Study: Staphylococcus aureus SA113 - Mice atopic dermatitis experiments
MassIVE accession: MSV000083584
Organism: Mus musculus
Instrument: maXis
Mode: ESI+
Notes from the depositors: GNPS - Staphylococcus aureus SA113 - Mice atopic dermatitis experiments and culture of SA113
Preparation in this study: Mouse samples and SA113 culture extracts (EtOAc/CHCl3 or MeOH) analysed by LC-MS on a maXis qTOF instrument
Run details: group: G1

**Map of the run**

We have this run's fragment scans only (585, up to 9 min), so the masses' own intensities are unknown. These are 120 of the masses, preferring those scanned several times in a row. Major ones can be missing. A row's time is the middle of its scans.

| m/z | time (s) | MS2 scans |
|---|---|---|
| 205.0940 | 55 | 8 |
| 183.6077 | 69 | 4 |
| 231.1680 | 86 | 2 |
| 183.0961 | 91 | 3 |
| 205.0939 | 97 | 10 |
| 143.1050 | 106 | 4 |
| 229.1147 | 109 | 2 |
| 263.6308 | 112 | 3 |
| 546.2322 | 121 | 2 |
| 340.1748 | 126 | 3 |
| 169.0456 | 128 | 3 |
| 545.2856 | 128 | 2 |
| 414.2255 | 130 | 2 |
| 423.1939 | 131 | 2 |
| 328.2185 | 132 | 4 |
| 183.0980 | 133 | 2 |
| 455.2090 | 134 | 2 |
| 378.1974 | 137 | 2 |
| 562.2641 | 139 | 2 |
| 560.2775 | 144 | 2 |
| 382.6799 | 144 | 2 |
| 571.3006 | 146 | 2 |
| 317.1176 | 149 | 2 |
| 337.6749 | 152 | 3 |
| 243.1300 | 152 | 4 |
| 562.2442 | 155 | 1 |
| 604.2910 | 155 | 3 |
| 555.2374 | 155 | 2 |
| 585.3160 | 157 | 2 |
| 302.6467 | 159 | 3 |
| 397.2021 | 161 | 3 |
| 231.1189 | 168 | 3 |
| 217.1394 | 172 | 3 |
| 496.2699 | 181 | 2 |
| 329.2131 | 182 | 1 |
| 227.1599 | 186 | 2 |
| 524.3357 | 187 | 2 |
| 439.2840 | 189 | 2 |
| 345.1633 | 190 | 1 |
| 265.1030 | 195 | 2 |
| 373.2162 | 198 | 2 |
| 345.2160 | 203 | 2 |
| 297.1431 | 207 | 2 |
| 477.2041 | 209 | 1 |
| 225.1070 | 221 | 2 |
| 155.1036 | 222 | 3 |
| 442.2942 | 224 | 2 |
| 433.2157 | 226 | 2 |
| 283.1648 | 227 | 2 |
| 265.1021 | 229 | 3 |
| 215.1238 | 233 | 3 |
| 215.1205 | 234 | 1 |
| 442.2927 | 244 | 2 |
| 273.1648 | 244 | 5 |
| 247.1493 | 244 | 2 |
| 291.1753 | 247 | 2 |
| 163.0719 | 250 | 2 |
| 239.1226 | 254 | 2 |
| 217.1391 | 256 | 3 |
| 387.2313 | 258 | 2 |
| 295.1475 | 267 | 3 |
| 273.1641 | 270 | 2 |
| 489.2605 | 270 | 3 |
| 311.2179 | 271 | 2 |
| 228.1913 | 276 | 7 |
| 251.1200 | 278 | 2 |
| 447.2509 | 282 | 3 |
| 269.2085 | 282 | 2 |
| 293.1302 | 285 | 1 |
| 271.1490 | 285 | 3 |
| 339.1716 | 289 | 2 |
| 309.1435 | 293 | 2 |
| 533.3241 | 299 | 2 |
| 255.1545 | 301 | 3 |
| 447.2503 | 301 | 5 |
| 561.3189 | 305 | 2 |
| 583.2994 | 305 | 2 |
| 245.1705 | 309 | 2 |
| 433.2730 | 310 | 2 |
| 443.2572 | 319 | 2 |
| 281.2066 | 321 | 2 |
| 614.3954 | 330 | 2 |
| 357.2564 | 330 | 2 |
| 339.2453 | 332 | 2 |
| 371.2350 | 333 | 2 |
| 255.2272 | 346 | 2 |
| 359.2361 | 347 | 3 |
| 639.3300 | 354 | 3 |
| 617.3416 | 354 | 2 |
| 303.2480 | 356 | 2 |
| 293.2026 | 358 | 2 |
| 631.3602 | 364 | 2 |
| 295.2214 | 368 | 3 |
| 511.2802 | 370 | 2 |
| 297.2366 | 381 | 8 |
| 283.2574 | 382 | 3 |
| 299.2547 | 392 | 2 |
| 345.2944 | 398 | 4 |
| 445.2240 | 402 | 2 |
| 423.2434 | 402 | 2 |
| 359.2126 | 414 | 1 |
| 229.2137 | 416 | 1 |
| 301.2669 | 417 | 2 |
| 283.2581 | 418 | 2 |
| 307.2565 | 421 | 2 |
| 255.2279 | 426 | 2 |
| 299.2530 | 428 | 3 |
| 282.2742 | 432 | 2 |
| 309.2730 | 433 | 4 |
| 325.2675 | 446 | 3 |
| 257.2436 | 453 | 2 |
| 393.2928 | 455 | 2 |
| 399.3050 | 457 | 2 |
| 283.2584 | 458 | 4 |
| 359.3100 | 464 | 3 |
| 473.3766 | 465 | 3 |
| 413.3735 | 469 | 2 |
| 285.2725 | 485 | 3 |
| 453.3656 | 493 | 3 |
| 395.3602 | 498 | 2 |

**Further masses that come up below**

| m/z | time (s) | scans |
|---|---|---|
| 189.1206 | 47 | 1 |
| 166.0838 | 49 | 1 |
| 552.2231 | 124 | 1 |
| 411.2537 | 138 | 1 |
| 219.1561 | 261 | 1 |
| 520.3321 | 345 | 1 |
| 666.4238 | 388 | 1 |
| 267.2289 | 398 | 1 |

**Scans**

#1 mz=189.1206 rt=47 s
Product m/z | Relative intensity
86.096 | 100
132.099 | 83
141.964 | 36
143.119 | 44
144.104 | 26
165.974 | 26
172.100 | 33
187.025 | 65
Tentatively Gly-Leu, CC(C)CC(NC(=O)CN)C(=O)O or a related isomer (C8H16N2O3, [M+H]+).

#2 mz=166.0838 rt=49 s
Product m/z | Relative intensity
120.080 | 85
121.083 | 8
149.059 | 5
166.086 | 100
C9H11NO2, seen as [M+H]+; assigned to Phenylalanine, NC(Cc1ccccc1)C(=O)O. (p = 0.93). Likely class: Carboxylic acids and derivatives.
Structure candidates for C9H11NO2 [M+H]+, most likely first: 0.93 Phenylalanine, NC(Cc1ccccc1)C(=O)O | 0.07 not listed
Annotated peaks: m/z 120.080 C8H10N+ phenylalanine immonium | m/z 149.059 C9H9O2+ (loss of NH3) | m/z 166.086 C9H12NO2+ precursor

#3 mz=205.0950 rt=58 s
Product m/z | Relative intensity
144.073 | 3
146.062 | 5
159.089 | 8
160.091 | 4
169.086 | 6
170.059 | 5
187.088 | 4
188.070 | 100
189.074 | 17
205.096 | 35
Likely Tryptophan, NC(Cc1c[nH]c2ccccc12)C(=O)O (C11H12N2O2, [M+H]+). A better scan would help confirm this. (p = 0.87).
Structure candidates for C11H12N2O2 [M+H]+, most likely first: 0.87 Tryptophan, NC(Cc1c[nH]c2ccccc12)C(=O)O | 0.13 not listed
Annotated peaks: m/z 146.062 C9H8NO+ (loss of C2H5NO) | m/z 170.059 C11H8NO+ (loss of H2O + NH3) | m/z 187.088 C11H11N2O+ (loss of H2O) | m/z 188.070 C11H10NO2+ (loss of NH3) | m/z 205.096 C11H13N2O2+ precursor

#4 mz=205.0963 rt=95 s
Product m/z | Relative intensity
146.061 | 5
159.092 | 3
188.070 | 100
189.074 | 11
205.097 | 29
Tryptophan, C11H12N2O2, [M+H]+, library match (level 2). SMILES NC(Cc1c[nH]c2ccccc12)C(=O)O.
Annotated peaks: m/z 146.061 C9H8NO+ (loss of C2H5NO) | m/z 159.092 C10H11N2+ tryptophan immonium | m/z 188.070 C11H10NO2+ (loss of NH3) | m/z 205.097 C11H13N2O2+ precursor

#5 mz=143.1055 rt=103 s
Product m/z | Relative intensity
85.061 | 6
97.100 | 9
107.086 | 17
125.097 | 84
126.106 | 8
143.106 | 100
Ion C8H15O2+, likely [M+H]+ of C8H14O2; structure open. (p = 0.98).
Structure candidates for C8H14O2 [M+H]+, most likely first: 0.10 gamma-Octanolactone, CCCCC1CCC(=O)O1 | 0.04 3,6-Octanedione, CCC(=O)CCC(=O)CC | 0.04 6-methylheptane-2,5-dione, CC(=O)CCC(=O)C(C)C | 0.03 3-methylheptane-2,6-dione, CC(=O)CCC(C)C(C)=O | 0.03 2,5-Octanedione, CCCC(=O)CCC(C)=O | 0.76 not listed
Annotated peaks: m/z 97.100 C7H13+ (loss of CH2O2) | m/z 107.086 C8H11+ (loss of 2 H2O) | m/z 125.097 C8H13O+ (loss of H2O) | m/z 143.106 C8H15O2+ precursor

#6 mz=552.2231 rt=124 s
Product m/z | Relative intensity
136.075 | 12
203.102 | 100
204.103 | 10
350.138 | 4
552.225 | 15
Tentatively CC(NC(=O)C(N)CC(=O)O)C(=O)NC(Cc1ccc(O)cc1)C(=O)N1CCCC1C(=O)NC(CO)C(=O)O or a related isomer (C24H33N5O10, [M+H]+). (p = 0.51) Likely class: Polypeptides.

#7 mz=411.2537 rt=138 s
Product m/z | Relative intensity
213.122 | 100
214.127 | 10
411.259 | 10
[M+H]+ of C20H34N4O5; probably CC(C)C(N)C(=O)NC(C(=O)N1CCCC1C(=O)N1CCCC1C(=O)O)C(C)C or a near isomer. (p = 0.77).
Annotated peaks: m/z 213.122 C10H17N2O3+ | m/z 411.259 C20H35N4O5+ precursor

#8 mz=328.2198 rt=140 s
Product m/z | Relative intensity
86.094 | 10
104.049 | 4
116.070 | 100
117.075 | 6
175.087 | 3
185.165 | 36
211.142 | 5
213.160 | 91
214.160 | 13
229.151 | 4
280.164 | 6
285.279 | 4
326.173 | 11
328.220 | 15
Ion C16H30N3O4+, likely [M+H]+ of C16H29N3O4; structure open. (p = 0.95).
Structure candidates for C16H29N3O4 [M+H]+, most likely first: 0.29 Val-Leu-Pro, CC(C)CC(NC(=O)C(N)C(C)C)C(=O)N1CCCC1C(=O)O | 0.14 Val-Ile-Pro, CCC(C)C(NC(=O)C(N)C(C)C)C(=O)N1CCCC1C(=O)O | 0.06 Ile-Val-Pro, CCC(C)C(N)C(=O)NC(C(=O)N1CCCC1C(=O)O)C(C)C | 0.05 Leu-Val-Pro, CC(C)CC(N)C(=O)NC(C(=O)N1CCCC1C(=O)O)C(C)C | 0.46 not listed
Annotated peaks: m/z 104.049 C7H6N+ | m/z 116.070 C5H10NO2+ | m/z 185.165 C10H21N2O+ | m/z 211.142 C11H19N2O2+ | m/z 213.160 C11H21N2O2+ | m/z 280.164 C14H22N3O3+ | m/z 328.220 C16H30N3O4+ precursor

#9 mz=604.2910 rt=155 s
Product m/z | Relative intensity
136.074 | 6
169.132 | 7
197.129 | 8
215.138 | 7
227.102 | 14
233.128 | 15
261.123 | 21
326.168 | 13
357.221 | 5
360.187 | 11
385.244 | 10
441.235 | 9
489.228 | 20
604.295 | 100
Ion C29H42N5O9+, likely [M+H]+ of C29H41N5O9; structure open. (p = 0.75).
Structure candidates for C29H41N5O9 [M+H]+, most likely first: 0.43 beta-casochemotide-1, CC(C)C(NC(=O)C1CCCN1C(=O)C(N)Cc1ccc(O)cc1)C(=O)NC(CCC(=O)O)C(=O)N1CCCC1C(=O)O | 0.57 not listed
Annotated peaks: m/z 197.129 C10H17N2O2+ | m/z 227.102 C10H15N2O4+ | m/z 233.128 C13H17N2O2+ | m/z 360.187 C14H26N5O6+ | m/z 441.235 C20H33N4O7+ | m/z 604.295 C29H42N5O9+ precursor

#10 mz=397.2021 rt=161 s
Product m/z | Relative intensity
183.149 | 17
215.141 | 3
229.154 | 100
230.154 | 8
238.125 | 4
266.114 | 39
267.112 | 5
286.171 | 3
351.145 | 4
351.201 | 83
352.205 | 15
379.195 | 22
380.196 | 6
Ion C18H29N4O6+, likely [M+H]+ of C18H28N4O6; structure open. (p = 0.92).
Structure candidates for C18H28N4O6 [M+H]+, most likely first: 0.18 CCC(C)C(NC(=O)C1CCCN1C(=O)CNC(=O)C1CCC(=O)N1)C(=O)O (in silico) | 0.05 CC(C)CC(NC(=O)C1CCCN1C(=O)CNC(=O)C1CCC(=O)N1)C(=O)O (in silico) | 0.77 not listed
Annotated peaks: m/z 183.149 C10H19N2O+ | m/z 229.154 C11H21N2O3+ | m/z 230.154 C15H20NO+ | m/z 238.125 C16H16NO+ | m/z 266.114 C12H16N3O4+ | m/z 351.201 C17H27N4O4+ (loss of CH2O2) | m/z 379.195 C18H27N4O5+ (loss of H2O)

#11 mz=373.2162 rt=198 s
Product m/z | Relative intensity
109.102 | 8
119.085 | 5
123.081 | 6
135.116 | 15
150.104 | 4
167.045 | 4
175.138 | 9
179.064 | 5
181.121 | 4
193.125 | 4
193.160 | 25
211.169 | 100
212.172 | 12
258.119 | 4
Tentatively CC1=C(CCC(C)OC2OC(CO)C(O)C(O)C2O)C(C)(C)CC(=O)C1 or a related isomer (C19H32O7, [M+H]+). (p = 0.51). Likely class: Fatty Acyls. A better scan would help confirm this.
Annotated peaks: m/z 109.102 C8H13+ | m/z 119.085 C9H11+ | m/z 123.081 C8H11O+ | m/z 135.116 C10H15+ | m/z 193.160 C13H21O+ | m/z 211.169 C13H23O2+

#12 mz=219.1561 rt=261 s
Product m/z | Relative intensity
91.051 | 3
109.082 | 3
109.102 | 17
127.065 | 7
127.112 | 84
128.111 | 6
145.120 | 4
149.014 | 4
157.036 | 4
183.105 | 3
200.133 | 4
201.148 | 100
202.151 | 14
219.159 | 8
Likely the lipid MG 8:0 (C11H22O4, [M+H]+). A better scan would help confirm this. (p = 0.73).
Annotated peaks: m/z 109.102 C8H13+ | m/z 127.112 C8H15O+ (loss of C3H8O3) | m/z 201.148 C11H21O3+ (loss of H2O) | m/z 219.159 C11H23O4+ precursor

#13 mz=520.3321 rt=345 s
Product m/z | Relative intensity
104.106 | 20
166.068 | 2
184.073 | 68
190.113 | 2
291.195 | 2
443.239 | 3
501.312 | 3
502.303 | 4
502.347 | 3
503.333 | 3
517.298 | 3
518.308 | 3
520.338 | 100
A weak lead: LPC 18:2, C26H50NO7P, [M+H]+. (p = 0.62).
Annotated peaks: m/z 104.106 C5H14NO+ | m/z 184.073 C5H15NO4P+ | m/z 520.338 C26H51NO7P+ precursor

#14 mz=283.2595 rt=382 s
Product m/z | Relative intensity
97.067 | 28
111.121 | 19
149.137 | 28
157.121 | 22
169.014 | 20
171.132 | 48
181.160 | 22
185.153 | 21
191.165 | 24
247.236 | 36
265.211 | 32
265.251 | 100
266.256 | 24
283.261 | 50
Ion C18H35O2+, likely [M+H]+ of C18H34O2; structure open. Much of the strong signal is not assigned to this ion.

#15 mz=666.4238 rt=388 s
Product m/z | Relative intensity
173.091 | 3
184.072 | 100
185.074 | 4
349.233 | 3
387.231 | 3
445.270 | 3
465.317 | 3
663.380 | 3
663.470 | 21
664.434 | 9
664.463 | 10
Likely the lipid PC 25:1;O2 (C33H64NO10P, [M+H]+). (p = 0.75).
Annotated peaks: m/z 184.072 C5H15NO4P+

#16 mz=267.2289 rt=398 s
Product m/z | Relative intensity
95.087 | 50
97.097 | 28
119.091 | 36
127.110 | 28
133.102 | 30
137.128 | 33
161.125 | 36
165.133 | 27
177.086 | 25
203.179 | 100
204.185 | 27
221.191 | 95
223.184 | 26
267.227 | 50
A weak lead: FA 15:2 ethyl ester, C17H30O2, [M+H]+.

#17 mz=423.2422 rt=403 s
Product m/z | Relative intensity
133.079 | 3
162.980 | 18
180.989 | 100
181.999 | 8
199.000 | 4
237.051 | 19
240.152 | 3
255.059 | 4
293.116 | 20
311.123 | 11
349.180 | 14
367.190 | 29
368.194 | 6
Likely dibutyl 2-dibutoxyphosphorylbutanedioate, CCCCOC(=O)CC(C(=O)OCCCC)P(=O)(OCCCC)OCCCC (C20H39O7P, [M+H]+). (p = 0.74).
Structure candidates for C20H39O7P [M+H]+, most likely first: 0.74 dibutyl 2-dibutoxyphosphorylbutanedioate, CCCCOC(=O)CC(C(=O)OCCCC)P(=O)(OCCCC)OCCCC | 0.26 not listed
Annotated peaks: m/z 162.980 C4H4O5P+ | m/z 180.989 C4H6O6P+ | m/z 199.000 C4H8O7P+ | m/z 237.051 C8H14O6P+ | m/z 293.116 C12H22O6P+ | m/z 311.123 C12H24O7P+ | m/z 349.180 C16H30O6P+ (loss of C4H10O) | m/z 367.190 C16H32O7P+ (loss of C4H8)

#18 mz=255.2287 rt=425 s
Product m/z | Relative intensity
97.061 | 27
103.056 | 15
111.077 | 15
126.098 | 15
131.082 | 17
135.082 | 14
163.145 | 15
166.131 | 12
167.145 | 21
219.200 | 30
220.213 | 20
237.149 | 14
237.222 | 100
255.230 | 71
A weak lead: FA 16:1, C16H30O2, [M+H]+.

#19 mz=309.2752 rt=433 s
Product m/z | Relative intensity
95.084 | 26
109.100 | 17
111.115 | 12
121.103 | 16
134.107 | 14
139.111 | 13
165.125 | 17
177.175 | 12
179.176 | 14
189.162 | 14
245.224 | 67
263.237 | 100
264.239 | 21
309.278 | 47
A weak lead: FA 18:2 ethyl ester, C20H36O2, [M+H]+. (p = 0.58).
Annotated peaks: m/z 95.084 C7H11+ | m/z 109.100 C8H13+ | m/z 139.111 C9H15O+ | m/z 245.224 C18H29+ | m/z 263.237 C18H31O+ (loss of C2H6O) | m/z 309.278 C20H37O2+ precursor

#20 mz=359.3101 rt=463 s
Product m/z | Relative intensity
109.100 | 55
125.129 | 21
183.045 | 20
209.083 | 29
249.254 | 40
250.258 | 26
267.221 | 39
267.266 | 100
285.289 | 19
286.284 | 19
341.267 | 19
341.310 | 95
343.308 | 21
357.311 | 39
Ion C21H43O4+, likely [M+H]+ of C21H42O4; structure open. Much of the strong signal is not assigned to this ion.

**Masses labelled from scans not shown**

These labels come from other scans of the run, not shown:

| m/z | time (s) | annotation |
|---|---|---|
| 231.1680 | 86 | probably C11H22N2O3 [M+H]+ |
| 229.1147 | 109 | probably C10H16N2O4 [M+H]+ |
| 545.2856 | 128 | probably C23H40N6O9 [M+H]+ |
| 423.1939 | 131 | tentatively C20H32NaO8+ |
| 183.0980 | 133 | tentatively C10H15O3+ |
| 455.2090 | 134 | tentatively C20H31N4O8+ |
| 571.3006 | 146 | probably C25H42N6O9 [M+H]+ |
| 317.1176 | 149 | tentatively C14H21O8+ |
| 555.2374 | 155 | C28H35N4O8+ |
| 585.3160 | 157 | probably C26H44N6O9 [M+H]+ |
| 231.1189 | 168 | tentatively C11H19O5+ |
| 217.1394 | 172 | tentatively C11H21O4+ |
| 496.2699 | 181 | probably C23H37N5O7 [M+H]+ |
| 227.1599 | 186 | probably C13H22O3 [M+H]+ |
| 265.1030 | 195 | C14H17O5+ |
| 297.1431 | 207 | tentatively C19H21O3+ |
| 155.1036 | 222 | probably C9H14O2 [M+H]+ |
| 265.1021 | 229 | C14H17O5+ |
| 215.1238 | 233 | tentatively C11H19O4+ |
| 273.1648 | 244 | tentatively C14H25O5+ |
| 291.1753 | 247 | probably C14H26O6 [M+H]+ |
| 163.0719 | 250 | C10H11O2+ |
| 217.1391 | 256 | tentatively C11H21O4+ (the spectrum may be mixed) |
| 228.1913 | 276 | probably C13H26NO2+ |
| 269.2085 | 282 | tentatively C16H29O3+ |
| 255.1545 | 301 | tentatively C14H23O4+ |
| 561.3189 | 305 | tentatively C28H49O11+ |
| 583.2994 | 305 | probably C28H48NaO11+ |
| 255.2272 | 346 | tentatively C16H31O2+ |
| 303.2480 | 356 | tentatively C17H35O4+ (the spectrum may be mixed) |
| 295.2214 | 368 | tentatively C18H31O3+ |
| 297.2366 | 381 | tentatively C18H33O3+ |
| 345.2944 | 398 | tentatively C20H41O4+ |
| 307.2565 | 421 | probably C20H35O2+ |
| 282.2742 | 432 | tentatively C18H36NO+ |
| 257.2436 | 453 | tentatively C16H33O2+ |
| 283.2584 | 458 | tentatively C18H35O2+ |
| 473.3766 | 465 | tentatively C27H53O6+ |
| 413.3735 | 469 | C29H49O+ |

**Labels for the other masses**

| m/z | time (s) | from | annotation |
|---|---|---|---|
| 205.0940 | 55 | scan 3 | likely Tryptophan, C11H12N2O2 [M+H]+ |
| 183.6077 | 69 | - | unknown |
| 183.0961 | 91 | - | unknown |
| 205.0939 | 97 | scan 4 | putatively Tryptophan, C11H12N2O2 [M+H]+ |
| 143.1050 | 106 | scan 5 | probably C8H14O2 [M+H]+ |
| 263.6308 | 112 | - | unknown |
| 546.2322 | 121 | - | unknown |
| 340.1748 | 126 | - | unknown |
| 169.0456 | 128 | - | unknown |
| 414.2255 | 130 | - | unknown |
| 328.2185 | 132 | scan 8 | probably C16H29N3O4 [M+H]+ |
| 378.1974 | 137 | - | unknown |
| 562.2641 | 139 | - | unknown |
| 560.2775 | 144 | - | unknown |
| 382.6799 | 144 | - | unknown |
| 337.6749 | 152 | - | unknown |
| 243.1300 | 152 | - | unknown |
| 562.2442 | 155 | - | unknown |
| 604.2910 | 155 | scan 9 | probably C29H41N5O9 [M+H]+ |
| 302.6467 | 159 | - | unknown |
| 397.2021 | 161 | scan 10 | probably C18H28N4O6 [M+H]+ |
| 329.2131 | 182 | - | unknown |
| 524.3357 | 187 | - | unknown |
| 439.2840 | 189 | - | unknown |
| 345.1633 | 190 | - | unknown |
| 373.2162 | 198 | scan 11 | tentatively CC1=C(CCC(C)OC2OC(CO)C(O)C(O)C2O)C(C)(C)CC(=O)C1 or an isomer, C19H32O7 [M+H]+ |
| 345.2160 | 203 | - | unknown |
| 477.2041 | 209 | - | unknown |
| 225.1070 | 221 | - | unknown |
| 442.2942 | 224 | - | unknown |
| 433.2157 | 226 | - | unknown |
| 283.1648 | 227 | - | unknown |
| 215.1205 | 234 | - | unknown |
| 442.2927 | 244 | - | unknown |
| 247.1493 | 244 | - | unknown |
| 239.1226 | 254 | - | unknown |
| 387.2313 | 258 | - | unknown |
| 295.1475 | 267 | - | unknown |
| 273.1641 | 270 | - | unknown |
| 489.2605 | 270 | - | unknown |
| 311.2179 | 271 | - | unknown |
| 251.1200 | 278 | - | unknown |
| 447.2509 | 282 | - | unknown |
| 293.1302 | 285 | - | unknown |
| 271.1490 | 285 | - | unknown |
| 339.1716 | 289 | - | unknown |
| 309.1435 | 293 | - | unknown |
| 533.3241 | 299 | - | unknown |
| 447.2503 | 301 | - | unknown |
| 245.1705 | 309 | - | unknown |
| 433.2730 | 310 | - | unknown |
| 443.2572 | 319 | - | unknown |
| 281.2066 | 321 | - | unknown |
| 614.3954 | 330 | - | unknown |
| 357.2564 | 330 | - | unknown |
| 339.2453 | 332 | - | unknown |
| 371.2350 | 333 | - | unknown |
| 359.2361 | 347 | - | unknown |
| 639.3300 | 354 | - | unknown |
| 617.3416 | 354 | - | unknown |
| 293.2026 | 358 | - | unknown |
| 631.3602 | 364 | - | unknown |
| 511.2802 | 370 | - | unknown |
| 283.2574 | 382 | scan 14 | probably C18H34O2 [M+H]+ (the spectrum may be mixed) |
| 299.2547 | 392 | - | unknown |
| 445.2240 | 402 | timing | probably [M+Na]+ of the molecule that gives 423.2434 (likely dibutyl 2-dibutoxyphosphorylbutanedioate), usually a lab contaminant |
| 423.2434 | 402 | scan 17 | likely dibutyl 2-dibutoxyphosphorylbutanedioate, C20H39O7P [M+H]+, usually a lab contaminant |
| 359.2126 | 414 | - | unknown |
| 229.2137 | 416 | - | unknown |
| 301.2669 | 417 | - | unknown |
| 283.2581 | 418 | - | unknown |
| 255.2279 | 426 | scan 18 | tentatively FA 16:1, C16H30O2 [M+H]+ |
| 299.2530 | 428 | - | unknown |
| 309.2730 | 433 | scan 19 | tentatively FA 18:2 ethyl ester, C20H36O2 [M+H]+ |
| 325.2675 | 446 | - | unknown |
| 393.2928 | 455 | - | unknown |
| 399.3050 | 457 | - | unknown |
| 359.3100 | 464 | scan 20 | probably C21H42O4 [M+H]+ (the spectrum may be mixed) |
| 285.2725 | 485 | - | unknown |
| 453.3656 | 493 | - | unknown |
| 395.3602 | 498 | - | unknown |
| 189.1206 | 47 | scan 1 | tentatively Gly-Leu or an isomer, C8H16N2O3 [M+H]+ |
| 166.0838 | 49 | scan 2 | Phenylalanine, C9H11NO2 [M+H]+ |
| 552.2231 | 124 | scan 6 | tentatively CC(NC(=O)C(N)CC(=O)O)C(=O)NC(Cc1ccc(O)cc1)C(=O)N1CCCC1C(=O)NC(CO)C(=O)O or an isomer, C24H33N5O10 [M+H]+ |
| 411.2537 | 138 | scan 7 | likely CC(C)C(N)C(=O)NC(C(=O)N1CCCC1C(=O)N1CCCC1C(=O)O)C(C)C or an isomer, C20H34N4O5 [M+H]+ |
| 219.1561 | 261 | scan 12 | likely MG 8:0, C11H22O4 [M+H]+ |
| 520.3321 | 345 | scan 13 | tentatively LPC 18:2, C26H50NO7P [M+H]+ |
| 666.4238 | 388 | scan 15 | likely PC 25:1;O2, C33H64NO10P [M+H]+ |
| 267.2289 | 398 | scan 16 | tentatively FA 15:2 ethyl ester, C17H30O2 [M+H]+ |

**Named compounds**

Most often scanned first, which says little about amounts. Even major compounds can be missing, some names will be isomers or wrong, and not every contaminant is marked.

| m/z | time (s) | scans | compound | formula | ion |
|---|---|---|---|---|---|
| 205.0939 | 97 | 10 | putatively Tryptophan | C11H12N2O2 | [M+H]+ |
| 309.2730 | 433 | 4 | tentatively FA 18:2 ethyl ester | C20H36O2 | [M+H]+ |
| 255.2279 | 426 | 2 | tentatively FA 16:1 | C16H30O2 | [M+H]+ |
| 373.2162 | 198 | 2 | tentatively CC1=C(CCC(C)OC2OC(CO)C(O)C(O)C2O)C(C)(C)CC(=O)C1 or an isomer | C19H32O7 | [M+H]+ |
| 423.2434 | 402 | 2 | likely dibutyl 2-dibutoxyphosphorylbutanedioate, usually a lab contaminant | C20H39O7P | [M+H]+ |
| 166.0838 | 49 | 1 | Phenylalanine | C9H11NO2 | [M+H]+ |
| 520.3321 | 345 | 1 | tentatively LPC 18:2 | C26H50NO7P | [M+H]+ |
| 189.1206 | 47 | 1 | tentatively Gly-Leu or an isomer | C8H16N2O3 | [M+H]+ |
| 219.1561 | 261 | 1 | likely MG 8:0 | C11H22O4 | [M+H]+ |
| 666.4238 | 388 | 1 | likely PC 25:1;O2 | C33H64NO10P | [M+H]+ |
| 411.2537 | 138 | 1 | likely CC(C)C(N)C(=O)NC(C(=O)N1CCCC1C(=O)N1CCCC1C(=O)O)C(C)C or an isomer | C20H34N4O5 | [M+H]+ |
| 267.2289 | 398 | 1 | tentatively FA 15:2 ethyl ester | C17H30O2 | [M+H]+ |
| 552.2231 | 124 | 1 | tentatively CC(NC(=O)C(N)CC(=O)O)C(=O)NC(Cc1ccc(O)cc1)C(=O)N1CCCC1C(=O)NC(CO)C(=O)O or an isomer | C24H33N5O10 | [M+H]+ |